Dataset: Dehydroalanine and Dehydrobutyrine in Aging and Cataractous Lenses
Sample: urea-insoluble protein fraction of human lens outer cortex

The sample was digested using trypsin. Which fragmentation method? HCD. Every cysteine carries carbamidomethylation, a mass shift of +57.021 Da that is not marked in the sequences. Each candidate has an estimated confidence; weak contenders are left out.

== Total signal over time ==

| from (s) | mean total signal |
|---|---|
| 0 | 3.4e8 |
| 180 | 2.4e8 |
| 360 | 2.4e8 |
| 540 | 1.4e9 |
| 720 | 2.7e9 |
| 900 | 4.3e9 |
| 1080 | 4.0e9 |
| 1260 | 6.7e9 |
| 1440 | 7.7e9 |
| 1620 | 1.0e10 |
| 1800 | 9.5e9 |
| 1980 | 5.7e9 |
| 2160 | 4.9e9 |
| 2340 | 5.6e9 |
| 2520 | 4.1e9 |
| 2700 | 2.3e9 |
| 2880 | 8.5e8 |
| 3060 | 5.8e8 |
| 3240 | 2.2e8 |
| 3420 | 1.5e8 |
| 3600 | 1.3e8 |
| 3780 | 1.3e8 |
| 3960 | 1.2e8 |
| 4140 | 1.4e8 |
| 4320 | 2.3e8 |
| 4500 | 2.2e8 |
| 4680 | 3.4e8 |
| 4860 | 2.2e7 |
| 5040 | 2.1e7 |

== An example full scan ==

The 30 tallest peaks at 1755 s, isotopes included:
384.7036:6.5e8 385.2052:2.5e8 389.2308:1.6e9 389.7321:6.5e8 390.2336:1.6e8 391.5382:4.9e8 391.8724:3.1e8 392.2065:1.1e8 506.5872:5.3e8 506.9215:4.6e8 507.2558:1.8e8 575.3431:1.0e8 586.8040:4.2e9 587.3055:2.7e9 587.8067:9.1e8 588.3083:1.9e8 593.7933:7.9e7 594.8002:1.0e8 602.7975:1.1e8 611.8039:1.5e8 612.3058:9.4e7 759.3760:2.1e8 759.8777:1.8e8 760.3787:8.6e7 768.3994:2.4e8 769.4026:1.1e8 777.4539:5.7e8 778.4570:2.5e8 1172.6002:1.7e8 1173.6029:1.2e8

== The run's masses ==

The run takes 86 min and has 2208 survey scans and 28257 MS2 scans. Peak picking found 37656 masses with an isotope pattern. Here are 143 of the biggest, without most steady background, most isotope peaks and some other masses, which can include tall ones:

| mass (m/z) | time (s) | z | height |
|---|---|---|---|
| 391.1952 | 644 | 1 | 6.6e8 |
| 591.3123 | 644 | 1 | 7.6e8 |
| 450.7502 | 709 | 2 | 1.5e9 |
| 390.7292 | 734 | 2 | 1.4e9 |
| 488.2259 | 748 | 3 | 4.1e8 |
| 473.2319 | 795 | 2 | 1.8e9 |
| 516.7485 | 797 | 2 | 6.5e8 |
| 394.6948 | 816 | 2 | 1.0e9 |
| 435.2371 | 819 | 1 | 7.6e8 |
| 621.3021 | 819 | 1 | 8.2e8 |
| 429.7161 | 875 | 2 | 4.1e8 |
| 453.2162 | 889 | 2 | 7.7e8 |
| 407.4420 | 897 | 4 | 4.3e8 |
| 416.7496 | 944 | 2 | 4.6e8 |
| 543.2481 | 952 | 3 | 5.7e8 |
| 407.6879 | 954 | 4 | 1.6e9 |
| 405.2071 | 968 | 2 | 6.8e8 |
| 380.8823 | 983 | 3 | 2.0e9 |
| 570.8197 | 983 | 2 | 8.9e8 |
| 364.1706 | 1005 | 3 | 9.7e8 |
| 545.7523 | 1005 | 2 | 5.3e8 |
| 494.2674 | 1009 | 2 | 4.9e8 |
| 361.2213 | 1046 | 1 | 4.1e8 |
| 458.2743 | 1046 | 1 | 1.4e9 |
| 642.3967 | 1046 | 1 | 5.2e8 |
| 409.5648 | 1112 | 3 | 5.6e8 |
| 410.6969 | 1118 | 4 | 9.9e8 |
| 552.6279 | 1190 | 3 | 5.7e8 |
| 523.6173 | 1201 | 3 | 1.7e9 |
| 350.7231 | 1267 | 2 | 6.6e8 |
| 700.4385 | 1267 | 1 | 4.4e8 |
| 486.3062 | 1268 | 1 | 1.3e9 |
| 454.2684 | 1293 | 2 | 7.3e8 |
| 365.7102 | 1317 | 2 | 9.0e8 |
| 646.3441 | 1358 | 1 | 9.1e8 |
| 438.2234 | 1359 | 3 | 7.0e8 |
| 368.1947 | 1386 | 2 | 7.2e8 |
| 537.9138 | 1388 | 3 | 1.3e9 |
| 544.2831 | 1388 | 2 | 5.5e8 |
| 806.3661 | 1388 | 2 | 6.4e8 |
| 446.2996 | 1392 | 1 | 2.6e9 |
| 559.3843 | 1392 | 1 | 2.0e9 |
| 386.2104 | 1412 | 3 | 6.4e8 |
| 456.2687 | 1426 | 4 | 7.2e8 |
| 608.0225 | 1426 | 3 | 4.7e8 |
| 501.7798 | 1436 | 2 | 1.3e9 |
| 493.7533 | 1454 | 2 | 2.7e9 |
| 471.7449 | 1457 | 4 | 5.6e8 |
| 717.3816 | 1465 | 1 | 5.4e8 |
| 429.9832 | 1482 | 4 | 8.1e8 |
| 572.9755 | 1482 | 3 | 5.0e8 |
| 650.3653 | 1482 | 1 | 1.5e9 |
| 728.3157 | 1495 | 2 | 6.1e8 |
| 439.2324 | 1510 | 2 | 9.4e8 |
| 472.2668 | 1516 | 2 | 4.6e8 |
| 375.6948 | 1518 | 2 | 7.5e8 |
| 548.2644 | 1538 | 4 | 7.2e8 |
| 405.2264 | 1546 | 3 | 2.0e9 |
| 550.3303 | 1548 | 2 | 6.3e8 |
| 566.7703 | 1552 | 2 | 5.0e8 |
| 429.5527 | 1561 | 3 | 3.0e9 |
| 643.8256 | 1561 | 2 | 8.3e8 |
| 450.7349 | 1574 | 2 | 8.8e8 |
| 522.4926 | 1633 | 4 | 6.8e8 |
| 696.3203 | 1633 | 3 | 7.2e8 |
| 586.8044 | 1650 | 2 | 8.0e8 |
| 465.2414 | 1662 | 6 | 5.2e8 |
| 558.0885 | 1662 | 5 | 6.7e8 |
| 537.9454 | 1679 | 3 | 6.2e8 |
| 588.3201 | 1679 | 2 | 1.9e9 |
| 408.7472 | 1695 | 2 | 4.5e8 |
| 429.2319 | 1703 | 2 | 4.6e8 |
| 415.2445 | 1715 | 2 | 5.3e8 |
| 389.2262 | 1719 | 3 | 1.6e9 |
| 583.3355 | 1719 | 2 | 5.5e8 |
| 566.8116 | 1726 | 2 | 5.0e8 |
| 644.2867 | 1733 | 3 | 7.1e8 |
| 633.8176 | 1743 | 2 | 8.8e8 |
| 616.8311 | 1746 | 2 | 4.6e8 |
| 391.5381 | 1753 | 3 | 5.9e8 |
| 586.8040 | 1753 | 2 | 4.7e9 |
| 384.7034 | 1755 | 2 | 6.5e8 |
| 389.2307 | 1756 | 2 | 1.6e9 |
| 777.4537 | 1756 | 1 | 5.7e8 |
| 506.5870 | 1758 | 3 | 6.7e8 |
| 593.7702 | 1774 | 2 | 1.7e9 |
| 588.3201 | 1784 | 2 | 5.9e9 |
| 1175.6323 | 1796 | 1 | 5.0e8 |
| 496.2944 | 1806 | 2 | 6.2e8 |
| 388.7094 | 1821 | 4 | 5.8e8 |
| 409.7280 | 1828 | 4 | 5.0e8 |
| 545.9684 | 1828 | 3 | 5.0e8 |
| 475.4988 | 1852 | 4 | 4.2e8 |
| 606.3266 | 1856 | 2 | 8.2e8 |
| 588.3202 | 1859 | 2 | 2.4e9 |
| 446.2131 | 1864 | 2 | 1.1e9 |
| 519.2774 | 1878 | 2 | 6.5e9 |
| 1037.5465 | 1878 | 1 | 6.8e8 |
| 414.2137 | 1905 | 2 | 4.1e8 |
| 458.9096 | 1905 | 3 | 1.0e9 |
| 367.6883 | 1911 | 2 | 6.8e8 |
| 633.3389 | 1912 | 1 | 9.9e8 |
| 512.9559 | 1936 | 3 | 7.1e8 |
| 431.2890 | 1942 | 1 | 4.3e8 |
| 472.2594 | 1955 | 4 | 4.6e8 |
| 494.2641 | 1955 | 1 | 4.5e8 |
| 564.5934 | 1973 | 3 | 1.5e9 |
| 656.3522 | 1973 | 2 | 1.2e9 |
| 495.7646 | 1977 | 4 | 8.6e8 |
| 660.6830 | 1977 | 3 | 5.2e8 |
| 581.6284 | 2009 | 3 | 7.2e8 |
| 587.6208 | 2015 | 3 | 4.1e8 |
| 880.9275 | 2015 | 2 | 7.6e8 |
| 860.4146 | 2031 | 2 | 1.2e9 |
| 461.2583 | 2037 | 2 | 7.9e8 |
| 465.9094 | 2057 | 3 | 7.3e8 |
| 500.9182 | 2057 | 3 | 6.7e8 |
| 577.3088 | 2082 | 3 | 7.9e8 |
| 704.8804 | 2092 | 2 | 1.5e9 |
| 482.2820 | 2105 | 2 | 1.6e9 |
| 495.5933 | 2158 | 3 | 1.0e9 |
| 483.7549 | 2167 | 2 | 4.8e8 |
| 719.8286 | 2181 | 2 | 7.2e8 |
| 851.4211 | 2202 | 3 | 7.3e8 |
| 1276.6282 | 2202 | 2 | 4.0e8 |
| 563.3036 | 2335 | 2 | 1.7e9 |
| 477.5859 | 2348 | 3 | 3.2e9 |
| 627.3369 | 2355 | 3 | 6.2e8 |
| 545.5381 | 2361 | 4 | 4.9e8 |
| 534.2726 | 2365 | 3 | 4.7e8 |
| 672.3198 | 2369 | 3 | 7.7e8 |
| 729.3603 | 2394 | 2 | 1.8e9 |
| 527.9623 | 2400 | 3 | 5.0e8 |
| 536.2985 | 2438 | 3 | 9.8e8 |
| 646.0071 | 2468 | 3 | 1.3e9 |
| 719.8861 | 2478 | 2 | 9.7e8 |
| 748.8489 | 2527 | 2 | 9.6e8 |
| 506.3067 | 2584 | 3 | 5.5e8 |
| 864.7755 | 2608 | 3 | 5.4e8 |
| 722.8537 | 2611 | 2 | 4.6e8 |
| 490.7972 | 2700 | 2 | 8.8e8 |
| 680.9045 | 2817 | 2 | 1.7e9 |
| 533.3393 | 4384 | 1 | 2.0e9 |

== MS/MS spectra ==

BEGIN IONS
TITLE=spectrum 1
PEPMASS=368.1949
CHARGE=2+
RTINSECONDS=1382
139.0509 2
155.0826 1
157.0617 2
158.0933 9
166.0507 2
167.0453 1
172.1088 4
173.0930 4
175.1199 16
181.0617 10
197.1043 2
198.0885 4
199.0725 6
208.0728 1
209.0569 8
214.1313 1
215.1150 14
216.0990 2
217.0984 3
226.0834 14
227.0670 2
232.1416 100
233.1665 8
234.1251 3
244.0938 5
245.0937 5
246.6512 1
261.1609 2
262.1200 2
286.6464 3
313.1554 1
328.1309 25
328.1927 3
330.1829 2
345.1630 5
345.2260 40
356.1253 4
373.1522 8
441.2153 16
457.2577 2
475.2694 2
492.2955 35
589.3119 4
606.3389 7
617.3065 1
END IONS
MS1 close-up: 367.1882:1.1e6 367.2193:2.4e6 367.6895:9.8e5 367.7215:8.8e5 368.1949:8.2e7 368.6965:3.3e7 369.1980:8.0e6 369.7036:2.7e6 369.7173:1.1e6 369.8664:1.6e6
Ion assignments:
232.1416 → y2
345.2260 → y3
492.2955 → y4
175.1199 → y1
215.1150 → y2-NH3
226.0834 → b3-H2O
158.0933 → y1-NH3
233.1665 → int(FI-CO)
373.1522 → b4-H2O
244.0938 → b3
589.3119 → y5-H2O
261.1609 → int(FI)
216.0990 → a3
475.2694 → y4-NH3
214.1313 → y2-H2O
246.6512 → y4(2+)
Interpretation: GADFIGR - probable, 95%
Protein: Adhesion G protein-coupled receptor L2 (ADGRL2, O95490)

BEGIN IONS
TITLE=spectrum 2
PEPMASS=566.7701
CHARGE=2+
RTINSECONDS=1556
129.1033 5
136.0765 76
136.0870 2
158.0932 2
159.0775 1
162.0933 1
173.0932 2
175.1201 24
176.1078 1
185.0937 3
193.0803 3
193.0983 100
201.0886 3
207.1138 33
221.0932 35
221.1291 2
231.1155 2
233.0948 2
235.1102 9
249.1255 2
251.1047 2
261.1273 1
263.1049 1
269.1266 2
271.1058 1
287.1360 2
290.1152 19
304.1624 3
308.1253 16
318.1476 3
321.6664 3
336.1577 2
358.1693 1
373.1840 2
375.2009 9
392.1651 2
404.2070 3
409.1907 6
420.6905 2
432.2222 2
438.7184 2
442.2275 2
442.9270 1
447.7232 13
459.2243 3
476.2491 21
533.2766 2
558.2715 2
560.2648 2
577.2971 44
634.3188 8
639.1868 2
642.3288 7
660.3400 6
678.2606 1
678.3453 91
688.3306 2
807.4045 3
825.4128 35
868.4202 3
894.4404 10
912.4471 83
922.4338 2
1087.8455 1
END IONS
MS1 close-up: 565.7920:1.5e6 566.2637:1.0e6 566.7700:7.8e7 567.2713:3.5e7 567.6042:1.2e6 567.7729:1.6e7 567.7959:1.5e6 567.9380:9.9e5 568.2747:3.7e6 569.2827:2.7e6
Ion assignments:
193.0983 → a2
678.3453 → y6
912.4471 → y8
136.0765 → Imm-Y
577.2971 → y5
221.0932 → b2
825.4128 → y7
207.1138 → int(SF-CO)
175.1201 → y1
476.2491 → y4
290.1152 → b3-H2O
308.1253 → b3
447.7232 → y8-H2O(2+)
894.4404 → y8-H2O
375.2009 → y3
235.1102 → int(SF)
660.3400 → y6-H2O
404.2070 → y7-H2O(2+)
318.1476 → int(SFT-H2O)
201.0886 → int(AE)
807.4045 → y7-H2O
459.2243 → y4-NH3
304.1624 → y2
336.1577 → int(SFT)
173.0932 → int(TA)
158.0932 → y1-NH3
221.1291 → int(FT-CO)
251.1047 → int(YS)
249.1255 → int(FT)
231.1155 → int(FT-H2O)
287.1360 → y2-NH3
560.2648 → y5-NH3
233.0948 → int(YS-H2O)
Interpretation: GYSFTTTAER - confident, 99%
Protein: Actin, cytoplasmic 2 (ACTG1, P63261) (or a close relative)

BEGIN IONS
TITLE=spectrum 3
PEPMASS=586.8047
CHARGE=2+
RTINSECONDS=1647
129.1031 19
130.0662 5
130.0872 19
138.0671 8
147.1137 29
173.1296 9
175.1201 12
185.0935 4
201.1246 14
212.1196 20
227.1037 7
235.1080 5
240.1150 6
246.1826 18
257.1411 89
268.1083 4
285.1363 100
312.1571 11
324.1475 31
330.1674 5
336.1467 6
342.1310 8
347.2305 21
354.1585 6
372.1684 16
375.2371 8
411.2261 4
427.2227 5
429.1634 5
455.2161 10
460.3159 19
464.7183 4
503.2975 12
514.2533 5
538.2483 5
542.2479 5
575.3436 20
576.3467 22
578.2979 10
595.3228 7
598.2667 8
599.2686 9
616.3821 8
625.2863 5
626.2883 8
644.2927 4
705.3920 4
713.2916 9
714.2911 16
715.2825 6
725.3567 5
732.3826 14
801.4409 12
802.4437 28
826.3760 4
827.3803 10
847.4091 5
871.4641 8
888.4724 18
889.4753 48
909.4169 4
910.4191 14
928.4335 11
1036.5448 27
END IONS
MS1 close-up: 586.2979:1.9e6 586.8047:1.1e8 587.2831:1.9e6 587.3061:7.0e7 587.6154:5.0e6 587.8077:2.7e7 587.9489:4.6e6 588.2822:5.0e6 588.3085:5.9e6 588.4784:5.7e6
Ion assignments:
285.1363 → b2
257.1411 → a2
147.1137 → y1
347.2305 → y3
575.3436 → y5
130.0872 → y1-NH3
129.1031 → y1-H2O
460.3159 → y4
246.1826 → y2
888.4724 → y8
372.1684 → b3
201.1246 → int(TV)
801.4409 → y7
312.1571 → int(DLT-H2O)
455.2161 → b8-H2O(2+)
173.1296 → int(TV-CO)
713.2916 → b6
342.1310 → int(PED)
598.2667 → b5
227.1037 → int(PE)
354.1585 → b3-H2O
235.1080 → int(FS)
429.1634 → int(SPED)
330.1674 → int(DLT)
826.3760 → b7
909.4169 → b8-H2O
185.0935 → int(SP)
Interpretation: HFSPEDLTVK - confident, 99%
Protein: Alpha-crystallin A chain (CRYAA, P02489)

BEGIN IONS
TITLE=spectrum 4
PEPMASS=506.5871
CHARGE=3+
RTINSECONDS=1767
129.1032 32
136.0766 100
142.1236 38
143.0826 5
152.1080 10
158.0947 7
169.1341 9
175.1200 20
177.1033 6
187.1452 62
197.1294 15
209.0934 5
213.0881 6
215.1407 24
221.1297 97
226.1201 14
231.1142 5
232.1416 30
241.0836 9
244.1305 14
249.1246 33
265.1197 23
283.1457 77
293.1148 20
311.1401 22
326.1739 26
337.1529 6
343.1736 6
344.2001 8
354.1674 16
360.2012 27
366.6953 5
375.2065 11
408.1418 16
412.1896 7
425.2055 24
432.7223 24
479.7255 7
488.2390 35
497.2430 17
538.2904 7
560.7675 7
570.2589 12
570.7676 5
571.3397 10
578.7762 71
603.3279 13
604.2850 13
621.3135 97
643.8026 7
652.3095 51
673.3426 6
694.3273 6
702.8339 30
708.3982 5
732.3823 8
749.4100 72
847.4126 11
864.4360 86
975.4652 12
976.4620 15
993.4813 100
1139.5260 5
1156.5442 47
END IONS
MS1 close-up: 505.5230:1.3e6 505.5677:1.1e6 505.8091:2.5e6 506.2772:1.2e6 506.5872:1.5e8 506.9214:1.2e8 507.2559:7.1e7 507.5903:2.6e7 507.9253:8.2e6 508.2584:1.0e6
Ion assignments:
136.0766 → Imm-Y
993.4813 → y8
221.1297 → int(TF-CO)
621.3135 → y5
864.4360 → y7
283.1457 → int(FY-CO)
749.4100 → y6
578.7762 → y9(2+)
187.1452 → a2
652.3095 → y10(2+)
1156.5442 → y9
488.2390 → y8-H2O(2+)
249.1246 → int(TF)
702.8339 → y11(2+)
232.1416 → y2
360.2012 → y3
215.1407 → b2
432.7223 → y7(2+)
265.1197 → int(YE-CO)
311.1401 → int(FY)
175.1200 → y1
293.1148 → int(YE)
497.2430 → y8(2+)
408.1418 → int(YED)
197.1294 → b2-H2O
976.4620 → y8-NH3
244.1305 → int(DK)
604.2850 → y5-NH3
975.4652 → y8-H2O
570.2589 → y9-NH3(2+)
847.4126 → y7-NH3
375.2065 → y6(2+)
344.2001 → b3-H2O
732.3823 → y6-NH3
412.1896 → int(TFY)
158.0947 → y1-NH3
343.1736 → y3-NH3
694.3273 → y11-NH3(2+)
1139.5260 → y9-NH3
231.1142 → int(TF-H2O)
366.6953 → y6-NH3(2+)
Interpretation: ITFYEDKNFQGR - confident, 99%
Protein: Gamma-crystallin S (CRYGS, P22914)

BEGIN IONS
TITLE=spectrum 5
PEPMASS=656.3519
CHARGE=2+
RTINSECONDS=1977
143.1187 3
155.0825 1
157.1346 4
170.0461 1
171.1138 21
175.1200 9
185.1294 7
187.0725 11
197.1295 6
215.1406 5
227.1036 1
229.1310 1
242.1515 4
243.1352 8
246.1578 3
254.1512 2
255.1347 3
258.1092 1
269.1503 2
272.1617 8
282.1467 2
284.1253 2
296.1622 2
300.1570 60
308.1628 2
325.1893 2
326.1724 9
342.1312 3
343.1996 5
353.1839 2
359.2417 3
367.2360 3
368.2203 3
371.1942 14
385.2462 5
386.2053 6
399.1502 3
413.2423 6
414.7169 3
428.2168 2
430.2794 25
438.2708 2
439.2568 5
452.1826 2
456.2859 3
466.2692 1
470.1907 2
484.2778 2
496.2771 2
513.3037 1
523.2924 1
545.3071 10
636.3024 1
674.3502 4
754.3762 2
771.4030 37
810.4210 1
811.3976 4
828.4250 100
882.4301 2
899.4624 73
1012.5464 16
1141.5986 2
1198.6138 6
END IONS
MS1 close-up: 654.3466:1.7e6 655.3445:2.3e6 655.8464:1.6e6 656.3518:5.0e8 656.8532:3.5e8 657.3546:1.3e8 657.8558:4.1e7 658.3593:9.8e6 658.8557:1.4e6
Ion assignments:
828.4250 → y8
899.4624 → y9
300.1570 → b3
771.4030 → y7
430.2794 → y4
171.1138 → b2
1012.5464 → y10
371.1942 → int(GELA)
187.0725 → int(GE)
545.3071 → y5
175.1200 → y1
243.1352 → int(EL)
272.1617 → a3
185.1294 → int(LA)
1198.6138 → y12
386.2053 → y7(2+)
413.2423 → b4
215.1406 → int(EL-CO)
385.2462 → a4
674.3502 → y6
811.3976 → y8-NH3
242.1515 → int(LAG)
157.1346 → int(LA-CO)
143.1187 → a2
456.2859 → a5
414.7169 → y8(2+)
342.1312 → int(PED)
246.1578 → y2
359.2417 → y3
399.1502 → int(GPED)
282.1467 → b3-H2O
882.4301 → b9
1141.5986 → y11
484.2778 → b5
284.1253 → int(GPE)
754.3762 → y7-NH3
227.1036 → int(PE)
229.1310 → y2-NH3
810.4210 → y8-H2O
523.2924 → b6-H2O
155.0825 → int(GP)
466.2692 → b5-H2O
Interpretation: LGELAGPEDALAR - confident, 99%
Protein: Filensin (BFSP1, Q12934)

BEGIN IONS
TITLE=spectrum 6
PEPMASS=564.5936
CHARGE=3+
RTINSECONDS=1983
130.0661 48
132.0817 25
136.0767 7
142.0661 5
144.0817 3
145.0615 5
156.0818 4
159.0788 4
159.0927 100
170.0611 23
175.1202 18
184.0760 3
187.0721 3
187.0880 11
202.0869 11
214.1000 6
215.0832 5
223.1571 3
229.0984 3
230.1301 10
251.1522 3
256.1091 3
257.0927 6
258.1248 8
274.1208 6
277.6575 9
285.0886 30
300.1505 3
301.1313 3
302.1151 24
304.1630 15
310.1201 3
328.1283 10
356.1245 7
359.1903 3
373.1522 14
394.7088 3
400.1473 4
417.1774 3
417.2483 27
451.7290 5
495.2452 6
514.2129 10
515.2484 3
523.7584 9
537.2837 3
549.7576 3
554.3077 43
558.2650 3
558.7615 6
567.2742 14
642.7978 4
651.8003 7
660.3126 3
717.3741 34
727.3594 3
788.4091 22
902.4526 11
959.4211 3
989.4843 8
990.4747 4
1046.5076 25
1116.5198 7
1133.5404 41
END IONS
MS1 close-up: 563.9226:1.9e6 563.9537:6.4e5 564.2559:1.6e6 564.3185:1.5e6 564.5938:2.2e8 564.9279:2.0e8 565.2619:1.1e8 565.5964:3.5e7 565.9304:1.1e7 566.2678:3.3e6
Ion assignments:
159.0927 → Imm-W
554.3077 → y4
1133.5404 → y10
717.3741 → y5
417.2483 → y3
1046.5076 → y9
302.1151 → b2
788.4091 → y6
175.1202 → y1
304.1630 → y2
567.2742 → y10(2+)
373.1522 → b3
902.4526 → y7
230.1301 → int(AW-CO)
523.7584 → y9(2+)
277.6575 → y4(2+)
258.1248 → int(AW)
989.4843 → y8
651.8003 → y11-NH3(2+)
136.0767 → Imm-Y
1116.5198 → y10-NH3
558.7615 → y10-NH3(2+)
274.1208 → a2
495.2452 → y8(2+)
451.7290 → y7(2+)
145.0615 → int(SG)
159.0788 → int(DA-CO)
515.2484 → y9-NH3(2+)
301.1313 → int(YH)
558.2650 → y10-H2O(2+)
537.2837 → y4-NH3
359.1903 → y5(2+)
660.3126 → y11(2+)
223.1571 → int(HI-CO)
394.7088 → y6(2+)
251.1522 → int(HI)
187.0721 → int(DA)
Interpretation: WDAWSGSNAYHIER - confident, 99%
Protein: Beta-crystallin A3 (CRYBA1, P05813)

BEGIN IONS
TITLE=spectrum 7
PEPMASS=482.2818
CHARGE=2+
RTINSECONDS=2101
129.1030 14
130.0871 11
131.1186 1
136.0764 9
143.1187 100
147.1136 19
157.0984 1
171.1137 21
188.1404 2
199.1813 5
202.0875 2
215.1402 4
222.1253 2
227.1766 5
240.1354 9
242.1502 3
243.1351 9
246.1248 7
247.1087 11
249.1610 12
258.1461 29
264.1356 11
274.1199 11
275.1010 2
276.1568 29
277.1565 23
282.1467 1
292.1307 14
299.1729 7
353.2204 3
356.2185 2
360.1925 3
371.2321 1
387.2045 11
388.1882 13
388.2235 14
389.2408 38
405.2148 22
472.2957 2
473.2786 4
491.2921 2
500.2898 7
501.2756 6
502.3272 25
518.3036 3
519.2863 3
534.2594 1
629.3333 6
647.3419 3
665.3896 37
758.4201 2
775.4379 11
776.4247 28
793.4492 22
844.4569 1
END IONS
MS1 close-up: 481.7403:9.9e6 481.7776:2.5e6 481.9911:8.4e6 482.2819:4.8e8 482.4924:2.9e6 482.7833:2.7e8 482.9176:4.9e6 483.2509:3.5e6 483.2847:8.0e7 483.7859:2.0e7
Ion assignments:
143.1187 → a2
389.2408 → y3
665.3896 → y5
258.1461 → y2-H2O
276.1568 → y2
776.4247 → y6-NH3
502.3272 → y4
277.1565 → int(YL)
405.2148 → int(LQY)
793.4492 → y6
171.1137 → b2
147.1136 → y1
388.2235 → y6-H2O(2+)
129.1030 → y1-H2O
292.1307 → int(QY)
249.1610 → int(YL-CO)
130.0871 → y1-NH3
264.1356 → int(QY-CO)
775.4379 → y6-H2O
243.1351 → int(LE)
136.0764 → Imm-Y
299.1729 → b3
227.1766 → int(LL)
199.1813 → int(LL-CO)
215.1402 → int(LE-CO)
473.2786 → precursor-H2O(2+)
519.2863 → int(YLLE)
518.3036 → int(LQYL)
242.1502 → int(LQ)
356.2185 → int(LLE)
371.2321 → y3-H2O
282.1467 → b3-NH3
Interpretation: GLQYLLEK - confident, 99%
Protein: Beta-crystallin B2 (CRYBB2, P43320)

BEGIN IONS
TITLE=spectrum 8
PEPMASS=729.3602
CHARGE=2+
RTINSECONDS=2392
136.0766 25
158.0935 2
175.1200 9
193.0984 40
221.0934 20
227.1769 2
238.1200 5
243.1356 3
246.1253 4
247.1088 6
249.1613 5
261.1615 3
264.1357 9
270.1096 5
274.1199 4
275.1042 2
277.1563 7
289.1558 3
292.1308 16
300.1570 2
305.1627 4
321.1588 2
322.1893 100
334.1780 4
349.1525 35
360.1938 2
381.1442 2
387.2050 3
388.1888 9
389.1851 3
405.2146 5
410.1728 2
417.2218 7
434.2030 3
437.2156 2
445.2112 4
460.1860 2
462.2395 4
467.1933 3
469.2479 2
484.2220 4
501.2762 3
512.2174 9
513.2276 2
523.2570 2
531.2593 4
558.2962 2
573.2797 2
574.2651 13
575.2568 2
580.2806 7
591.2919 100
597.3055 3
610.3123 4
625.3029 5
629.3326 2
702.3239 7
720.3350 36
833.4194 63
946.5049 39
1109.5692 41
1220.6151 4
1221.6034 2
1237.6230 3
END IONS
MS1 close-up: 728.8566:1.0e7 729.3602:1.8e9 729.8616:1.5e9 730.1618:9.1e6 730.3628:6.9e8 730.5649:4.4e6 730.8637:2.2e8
Ion assignments:
322.1893 → y2
591.2919 → y5
833.4194 → y7
1109.5692 → y9
193.0984 → a2
946.5049 → y8
720.3350 → y6
349.1525 → b3
136.0766 → Imm-Y
221.0934 → b2
292.1308 → int(YQ)
574.2651 → y5-NH3
512.2174 → b4
175.1200 → y1
264.1357 → int(YQ-CO)
702.3239 → y6-H2O
277.1563 → int(YL)
249.1613 → int(YL-CO)
625.3029 → b5
405.2146 → int(QYL)
270.1096 → int(PGD)
305.1627 → y2-NH3
610.3123 → y10-H2O(2+)
484.2220 → a4
597.3055 → a5
1237.6230 → y10
243.1356 → int(LE)
321.1588 → a3
573.2797 → y5-H2O
158.0935 → y1-NH3
437.2156 → y3
227.1769 → int(LL)
Interpretation: GYQYLLEPGDFR - confident, 99%
Protein: Beta-crystallin B1 (CRYBB1, P53674)

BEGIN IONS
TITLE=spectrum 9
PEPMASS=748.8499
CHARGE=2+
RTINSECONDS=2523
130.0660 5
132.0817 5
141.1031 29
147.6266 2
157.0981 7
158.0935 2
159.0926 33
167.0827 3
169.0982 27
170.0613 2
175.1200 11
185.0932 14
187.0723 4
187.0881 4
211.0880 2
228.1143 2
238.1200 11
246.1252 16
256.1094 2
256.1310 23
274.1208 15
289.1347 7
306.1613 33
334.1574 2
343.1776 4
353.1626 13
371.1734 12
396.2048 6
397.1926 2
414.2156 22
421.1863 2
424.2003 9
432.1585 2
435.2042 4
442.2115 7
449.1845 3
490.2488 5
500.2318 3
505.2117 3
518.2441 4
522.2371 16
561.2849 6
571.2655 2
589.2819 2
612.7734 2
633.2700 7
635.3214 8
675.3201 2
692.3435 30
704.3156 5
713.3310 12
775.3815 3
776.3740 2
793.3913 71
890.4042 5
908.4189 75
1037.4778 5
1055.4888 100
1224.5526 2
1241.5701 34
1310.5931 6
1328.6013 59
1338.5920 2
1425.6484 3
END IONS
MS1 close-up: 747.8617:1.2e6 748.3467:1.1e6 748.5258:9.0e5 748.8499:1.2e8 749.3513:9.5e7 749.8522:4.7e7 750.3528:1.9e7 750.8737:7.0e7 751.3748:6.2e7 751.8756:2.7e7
Ion assignments:
1055.4888 → y9
908.4189 → y8
793.3913 → y7
1328.6013 → y11
1241.5701 → y10
159.0926 → Imm-W
306.1613 → y2
692.3435 → y6
141.1031 → a2
169.0982 → b2
256.1310 → b3
414.2156 → a4
522.2371 → y4
246.1252 → int(SW-CO)
274.1208 → int(SW)
185.0932 → int(PS)
353.1626 → int(PSW-H2O)
713.3310 → y12(2+)
371.1734 → int(PSW)
175.1200 → y1
238.1200 → b3-H2O
424.2003 → b4-H2O
635.3214 → y5
289.1347 → y2-NH3
633.2700 → int(PSWFD)
442.2115 → b4
157.0981 → int(PS-CO)
561.2849 → a5
1310.5931 → y11-H2O
1037.4778 → y9-H2O
890.4042 → y8-H2O
435.2042 → y3
518.2441 → int(PSWF)
167.0827 → int(PS-H2O)
775.3815 → y7-H2O
505.2117 → y4-NH3
449.1845 → int(WFD)
1425.6484 → y12
571.2655 → b5-H2O
158.0935 → y1-NH3
675.3201 → y6-NH3
334.1574 → int(WF)
589.2819 → b5
612.7734 → y10-NH3(2+)
1224.5526 → y10-NH3
256.1094 → int(SW-H2O)
421.1863 → int(SWF)
Interpretation: APSWFDTGLSEMR - confident, 99%
Protein: Alpha-crystallin B chain (CRYAB, P02511)

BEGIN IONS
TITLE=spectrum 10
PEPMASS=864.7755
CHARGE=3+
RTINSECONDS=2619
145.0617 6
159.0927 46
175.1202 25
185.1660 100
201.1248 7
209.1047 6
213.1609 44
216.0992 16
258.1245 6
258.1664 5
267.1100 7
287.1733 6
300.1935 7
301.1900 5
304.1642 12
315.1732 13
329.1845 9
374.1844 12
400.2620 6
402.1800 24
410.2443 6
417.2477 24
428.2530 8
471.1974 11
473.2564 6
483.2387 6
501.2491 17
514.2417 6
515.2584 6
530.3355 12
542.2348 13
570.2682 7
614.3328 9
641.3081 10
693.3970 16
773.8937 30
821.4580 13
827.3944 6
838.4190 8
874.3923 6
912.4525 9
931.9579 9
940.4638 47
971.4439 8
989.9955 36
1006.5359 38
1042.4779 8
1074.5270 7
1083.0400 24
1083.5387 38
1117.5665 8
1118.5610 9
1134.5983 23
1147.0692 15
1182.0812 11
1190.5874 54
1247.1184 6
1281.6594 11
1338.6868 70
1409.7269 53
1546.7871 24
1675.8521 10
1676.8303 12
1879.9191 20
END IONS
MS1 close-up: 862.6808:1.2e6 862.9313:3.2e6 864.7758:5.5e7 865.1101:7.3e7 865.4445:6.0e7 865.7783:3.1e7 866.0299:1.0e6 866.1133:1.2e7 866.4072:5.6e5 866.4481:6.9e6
Ion assignments:
185.1660 → a2
1338.6868 → y11
1190.5874 → y21(2+)
1409.7269 → y12
940.4638 → y16(2+)
159.0927 → Imm-W
213.1609 → b2
1006.5359 → y8
1083.5387 → y18(2+) iso1
989.9955 → y17(2+)
773.8937 → y13(2+)
175.1202 → y1
402.1800 → int(SGAW)
1083.0400 → y18(2+)
1546.7871 → y13
417.2477 → y3
1134.5983 → y9
1879.9191 → y16
693.3970 → y5
216.0992 → int(SGA)
1147.0692 → y20(2+)
821.4580 → y6
304.1642 → y2
530.3355 → y4
1281.6594 → y10
1182.0812 → y21-NH3(2+)
931.9579 → y16-NH3(2+)
329.1845 → int(LSGA)
1118.5610 → y19(2+)
614.3328 → b6
838.4190 → y14(2+)
1117.5665 → y9-NH3
428.2530 → b5
201.1248 → int(LS)
267.1100 → int(EH)
1074.5270 → y18-NH3(2+)
300.1935 → b3
209.1047 → int(HA)
258.1245 → int(AW)
1247.1184 → y22(2+)
410.2443 → b5-H2O
145.0617 → int(SG)
Interpretation: VLSGAWVGFEHAGFQGQQYILER - confident, 99%
Protein: Beta-crystallin A4 (CRYBA4, P53673)

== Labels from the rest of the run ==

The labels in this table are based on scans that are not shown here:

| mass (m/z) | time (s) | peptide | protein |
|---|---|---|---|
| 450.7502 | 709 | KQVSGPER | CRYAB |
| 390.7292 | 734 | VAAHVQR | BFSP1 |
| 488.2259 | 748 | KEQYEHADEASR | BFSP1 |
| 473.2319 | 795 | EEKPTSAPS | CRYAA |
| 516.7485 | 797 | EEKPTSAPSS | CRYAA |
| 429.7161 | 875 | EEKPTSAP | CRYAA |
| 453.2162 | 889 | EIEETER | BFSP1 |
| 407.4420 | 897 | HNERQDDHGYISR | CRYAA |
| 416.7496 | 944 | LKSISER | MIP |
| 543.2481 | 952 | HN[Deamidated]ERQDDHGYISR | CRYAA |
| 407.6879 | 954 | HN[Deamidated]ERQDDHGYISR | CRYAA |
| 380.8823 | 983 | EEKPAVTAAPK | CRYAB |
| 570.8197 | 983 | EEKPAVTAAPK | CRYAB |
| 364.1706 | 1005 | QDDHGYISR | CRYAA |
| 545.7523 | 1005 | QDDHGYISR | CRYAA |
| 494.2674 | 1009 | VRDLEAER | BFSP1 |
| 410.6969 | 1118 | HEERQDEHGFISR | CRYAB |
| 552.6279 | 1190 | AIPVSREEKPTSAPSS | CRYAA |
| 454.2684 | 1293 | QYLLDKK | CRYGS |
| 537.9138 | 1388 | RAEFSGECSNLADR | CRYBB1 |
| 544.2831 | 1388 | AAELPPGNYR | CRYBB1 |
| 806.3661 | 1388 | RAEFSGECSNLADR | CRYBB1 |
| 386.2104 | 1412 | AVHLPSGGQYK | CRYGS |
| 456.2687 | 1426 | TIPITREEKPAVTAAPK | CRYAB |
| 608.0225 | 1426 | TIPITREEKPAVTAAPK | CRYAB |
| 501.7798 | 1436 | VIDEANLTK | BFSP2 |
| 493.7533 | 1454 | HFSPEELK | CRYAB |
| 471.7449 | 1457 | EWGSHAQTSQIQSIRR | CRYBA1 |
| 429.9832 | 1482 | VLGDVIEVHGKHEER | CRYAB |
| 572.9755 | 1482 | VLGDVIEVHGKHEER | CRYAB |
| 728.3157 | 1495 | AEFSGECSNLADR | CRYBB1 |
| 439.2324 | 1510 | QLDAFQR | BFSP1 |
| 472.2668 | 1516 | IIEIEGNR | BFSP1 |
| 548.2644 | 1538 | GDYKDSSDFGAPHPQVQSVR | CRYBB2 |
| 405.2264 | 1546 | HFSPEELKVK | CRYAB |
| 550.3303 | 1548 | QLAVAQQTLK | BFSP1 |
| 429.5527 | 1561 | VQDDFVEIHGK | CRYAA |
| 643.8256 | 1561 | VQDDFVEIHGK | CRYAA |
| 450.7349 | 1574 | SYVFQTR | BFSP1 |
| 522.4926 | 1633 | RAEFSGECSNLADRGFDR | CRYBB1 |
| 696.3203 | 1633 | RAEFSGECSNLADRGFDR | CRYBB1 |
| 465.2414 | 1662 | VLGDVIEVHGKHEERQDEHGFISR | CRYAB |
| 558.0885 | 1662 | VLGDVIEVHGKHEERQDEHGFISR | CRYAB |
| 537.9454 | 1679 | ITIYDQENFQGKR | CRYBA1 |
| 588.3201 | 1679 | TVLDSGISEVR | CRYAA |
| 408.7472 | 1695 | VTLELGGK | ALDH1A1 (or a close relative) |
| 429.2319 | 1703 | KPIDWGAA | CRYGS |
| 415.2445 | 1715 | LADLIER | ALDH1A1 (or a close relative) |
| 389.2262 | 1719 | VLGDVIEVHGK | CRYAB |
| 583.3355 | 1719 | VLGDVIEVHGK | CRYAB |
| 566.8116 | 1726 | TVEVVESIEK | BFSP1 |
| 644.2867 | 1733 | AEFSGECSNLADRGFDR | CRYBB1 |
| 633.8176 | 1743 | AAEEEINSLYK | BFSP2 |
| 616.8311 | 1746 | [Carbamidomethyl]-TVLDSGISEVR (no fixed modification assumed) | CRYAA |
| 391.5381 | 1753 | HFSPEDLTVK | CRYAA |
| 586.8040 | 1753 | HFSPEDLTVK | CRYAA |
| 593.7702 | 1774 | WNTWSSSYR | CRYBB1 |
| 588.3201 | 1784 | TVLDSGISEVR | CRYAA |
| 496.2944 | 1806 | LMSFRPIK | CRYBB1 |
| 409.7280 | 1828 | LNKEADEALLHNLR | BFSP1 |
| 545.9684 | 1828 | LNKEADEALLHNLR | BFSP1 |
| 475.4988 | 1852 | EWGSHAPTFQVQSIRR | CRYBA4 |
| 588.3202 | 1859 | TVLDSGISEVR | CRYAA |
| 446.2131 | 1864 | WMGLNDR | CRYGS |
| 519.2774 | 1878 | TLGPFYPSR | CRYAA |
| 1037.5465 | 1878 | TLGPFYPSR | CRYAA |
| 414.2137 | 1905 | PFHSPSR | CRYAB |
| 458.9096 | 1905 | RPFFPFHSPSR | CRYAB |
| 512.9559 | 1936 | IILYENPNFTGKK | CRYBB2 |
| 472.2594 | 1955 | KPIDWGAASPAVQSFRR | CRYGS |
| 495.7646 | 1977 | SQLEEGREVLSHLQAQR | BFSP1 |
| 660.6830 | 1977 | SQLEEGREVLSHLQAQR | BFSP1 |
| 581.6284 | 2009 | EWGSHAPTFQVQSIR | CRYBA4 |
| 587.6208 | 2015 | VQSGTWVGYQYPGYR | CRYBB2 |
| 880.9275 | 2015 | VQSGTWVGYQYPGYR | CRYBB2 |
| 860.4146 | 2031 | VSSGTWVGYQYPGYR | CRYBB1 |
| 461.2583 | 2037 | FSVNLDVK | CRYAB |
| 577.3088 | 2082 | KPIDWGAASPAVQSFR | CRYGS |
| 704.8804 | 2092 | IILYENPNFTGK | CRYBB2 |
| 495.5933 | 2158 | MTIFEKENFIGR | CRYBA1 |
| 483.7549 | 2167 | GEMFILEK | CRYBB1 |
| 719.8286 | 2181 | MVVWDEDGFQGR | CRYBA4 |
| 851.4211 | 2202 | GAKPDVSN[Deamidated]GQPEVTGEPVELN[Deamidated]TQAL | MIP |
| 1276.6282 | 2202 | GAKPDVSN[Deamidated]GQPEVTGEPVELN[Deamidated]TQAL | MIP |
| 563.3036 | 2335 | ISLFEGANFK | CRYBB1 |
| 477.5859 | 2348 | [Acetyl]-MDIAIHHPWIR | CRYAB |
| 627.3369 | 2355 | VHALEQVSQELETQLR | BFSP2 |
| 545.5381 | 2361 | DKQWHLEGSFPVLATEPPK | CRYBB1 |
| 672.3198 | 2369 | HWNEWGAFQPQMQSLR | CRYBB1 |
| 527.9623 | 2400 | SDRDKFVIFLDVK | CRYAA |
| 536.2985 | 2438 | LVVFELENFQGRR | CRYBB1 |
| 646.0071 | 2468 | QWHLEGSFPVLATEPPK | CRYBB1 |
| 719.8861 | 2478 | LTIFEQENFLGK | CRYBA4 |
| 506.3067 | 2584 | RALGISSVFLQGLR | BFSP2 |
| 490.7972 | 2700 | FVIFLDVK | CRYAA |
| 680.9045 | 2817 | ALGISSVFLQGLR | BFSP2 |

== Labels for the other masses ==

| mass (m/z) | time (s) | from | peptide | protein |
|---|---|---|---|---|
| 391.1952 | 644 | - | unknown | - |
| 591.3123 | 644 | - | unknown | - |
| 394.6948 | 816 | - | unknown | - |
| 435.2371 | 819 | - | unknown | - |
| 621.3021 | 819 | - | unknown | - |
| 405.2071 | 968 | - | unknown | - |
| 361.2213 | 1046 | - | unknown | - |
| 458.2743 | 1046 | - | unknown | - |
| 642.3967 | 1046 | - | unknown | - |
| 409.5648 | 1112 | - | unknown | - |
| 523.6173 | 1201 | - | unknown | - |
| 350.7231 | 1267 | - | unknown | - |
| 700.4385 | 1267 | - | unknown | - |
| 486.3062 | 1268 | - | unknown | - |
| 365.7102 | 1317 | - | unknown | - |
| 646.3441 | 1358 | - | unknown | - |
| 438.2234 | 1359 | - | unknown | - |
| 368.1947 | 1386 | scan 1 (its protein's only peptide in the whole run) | GADFIGR | ADGRL2 (rests on one peptide) |
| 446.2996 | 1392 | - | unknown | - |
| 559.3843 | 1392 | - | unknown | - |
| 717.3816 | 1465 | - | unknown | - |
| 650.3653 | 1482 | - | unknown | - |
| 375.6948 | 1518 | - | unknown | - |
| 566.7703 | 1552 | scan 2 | GYSFTTTAER | ACTG1 (or a close relative) |
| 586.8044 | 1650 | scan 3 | HFSPEDLTVK | CRYAA |
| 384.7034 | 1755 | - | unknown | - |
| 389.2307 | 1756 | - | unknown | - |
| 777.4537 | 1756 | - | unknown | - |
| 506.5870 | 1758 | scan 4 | ITFYEDKNFQGR | CRYGS |
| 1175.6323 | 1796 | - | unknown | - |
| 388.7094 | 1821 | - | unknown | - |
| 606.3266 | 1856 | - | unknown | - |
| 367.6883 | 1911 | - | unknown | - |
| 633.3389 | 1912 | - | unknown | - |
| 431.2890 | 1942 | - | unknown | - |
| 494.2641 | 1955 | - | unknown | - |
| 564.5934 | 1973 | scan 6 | WDAWSGSNAYHIER | CRYBA1 |
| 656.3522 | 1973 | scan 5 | LGELAGPEDALAR | BFSP1 |
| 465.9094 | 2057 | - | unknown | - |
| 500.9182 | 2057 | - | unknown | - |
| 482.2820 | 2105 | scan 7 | GLQYLLEK | CRYBB2 |
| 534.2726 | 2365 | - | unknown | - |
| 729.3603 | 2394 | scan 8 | GYQYLLEPGDFR | CRYBB1 |
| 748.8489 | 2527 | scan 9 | APSWFDTGLSEMR | CRYAB |
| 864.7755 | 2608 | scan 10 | VLSGAWVGFEHAGFQGQQYILER | CRYBA4 |
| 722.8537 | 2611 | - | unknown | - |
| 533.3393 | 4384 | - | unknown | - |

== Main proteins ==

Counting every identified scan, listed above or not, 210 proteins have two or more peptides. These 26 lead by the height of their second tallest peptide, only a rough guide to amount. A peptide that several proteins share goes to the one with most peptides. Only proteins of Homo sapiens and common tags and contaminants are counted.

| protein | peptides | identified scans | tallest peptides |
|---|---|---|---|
| Alpha-crystallin A chain (CRYAA, P02489) | 92 | 1537 | 6.5e9 5.9e9 4.7e9 |
| Alpha-crystallin B chain (CRYAB, P02511) | 100 | 1129 | 3.2e9 2.7e9 2.0e9 |
| Beta-crystallin B1 (CRYBB1, P53674) | 70 | 690 | 1.9e9 1.8e9 1.7e9 |
| Beta-crystallin A3 (CRYBA1, P05813) | 34 | 332 | 1.7e9 1.5e9 1.1e9 |
| Beta-crystallin B2 (CRYBB2, P43320) | 44 | 287 | 1.6e9 1.5e9 7.6e8 |
| Phakinin (BFSP2, Q13515) | 66 | 299 | 1.7e9 1.3e9 8.8e8 |
| Filensin (BFSP1, Q12934) | 81 | 346 | 1.4e9 1.2e9 9.4e8 |
| Gamma-crystallin S (CRYGS, P22914) | 35 | 236 | 1.1e9 7.9e8 7.3e8 |
| Beta-crystallin A4 (CRYBA4, P53673) | 25 | 247 | 9.7e8 7.2e8 7.2e8 |
| Aldehyde dehydrogenase 1A1 (ALDH1A1, P00352) | 48 | 175 | 5.3e8 4.5e8 4.0e8 |
| Lens fiber major intrinsic protein (MIP, P30301) | 13 | 48 | 4.6e8 4.0e8 6.8e7 |
| Brain acid soluble protein 1 (BASP1, P80723) | 46 | 208 | 3.6e8 3.1e8 2.5e8 |
| Actin, cytoplasmic 2 (ACTG1, P63261) (or a close relative) | 32 | 83 | 5.0e8 2.9e8 2.3e8 |
| Gamma-crystallin C (CRYGC, P07315) | 21 | 69 | 2.9e8 2.6e8 1.9e8 |
| Ras-related C3 botulinum toxin substrate 1 (RAC1, P63000) | 10 | 36 | 2.4e8 2.3e8 1.9e8 |
| Gamma-crystallin D (CRYGD, P07320) | 17 | 60 | 3.3e8 2.0e8 1.8e8 |
| Keratin, type II cytoskeletal 1 (KRT1, P04264), a common contaminant | 38 | 99 | 2.7e8 1.9e8 1.8e8 |
| Lens fiber membrane intrinsic protein (LIM2, P55344) | 5 | 17 | 1.9e8 1.4e8 5.8e7 |
| Gap junction alpha-3 protein (GJA3, Q9Y6H8) | 10 | 27 | 1.4e8 1.2e8 6.3e7 |
| Lactase-like protein (LCTL, Q6UWM7) | 23 | 59 | 1.5e8 1.1e8 1.1e8 |
| Keratin, type I cytoskeletal 9 (KRT9, P35527), a common contaminant | 24 | 42 | 1.3e8 1.1e8 9.8e7 |
| Phosphoglycerate kinase 1 (PGK1, P00558) | 21 | 49 | 1.2e8 1.0e8 8.5e7 |
| Lengsin (LGSN, Q5TDP6) | 11 | 27 | 1.4e8 9.9e7 9.5e7 |
| Glyceraldehyde-3-phosphate dehydrogenase (GAPDH, P04406) | 21 | 84 | 1.0e8 9.1e7 7.5e7 |
| Sorbitol dehydrogenase (SORD, Q00796) | 23 | 57 | 1.7e8 8.6e7 8.2e7 |
| Carbonyl reductase [NADPH] 1 (CBR1, P16152) | 18 | 40 | 1.3e8 8.5e7 6.3e7 |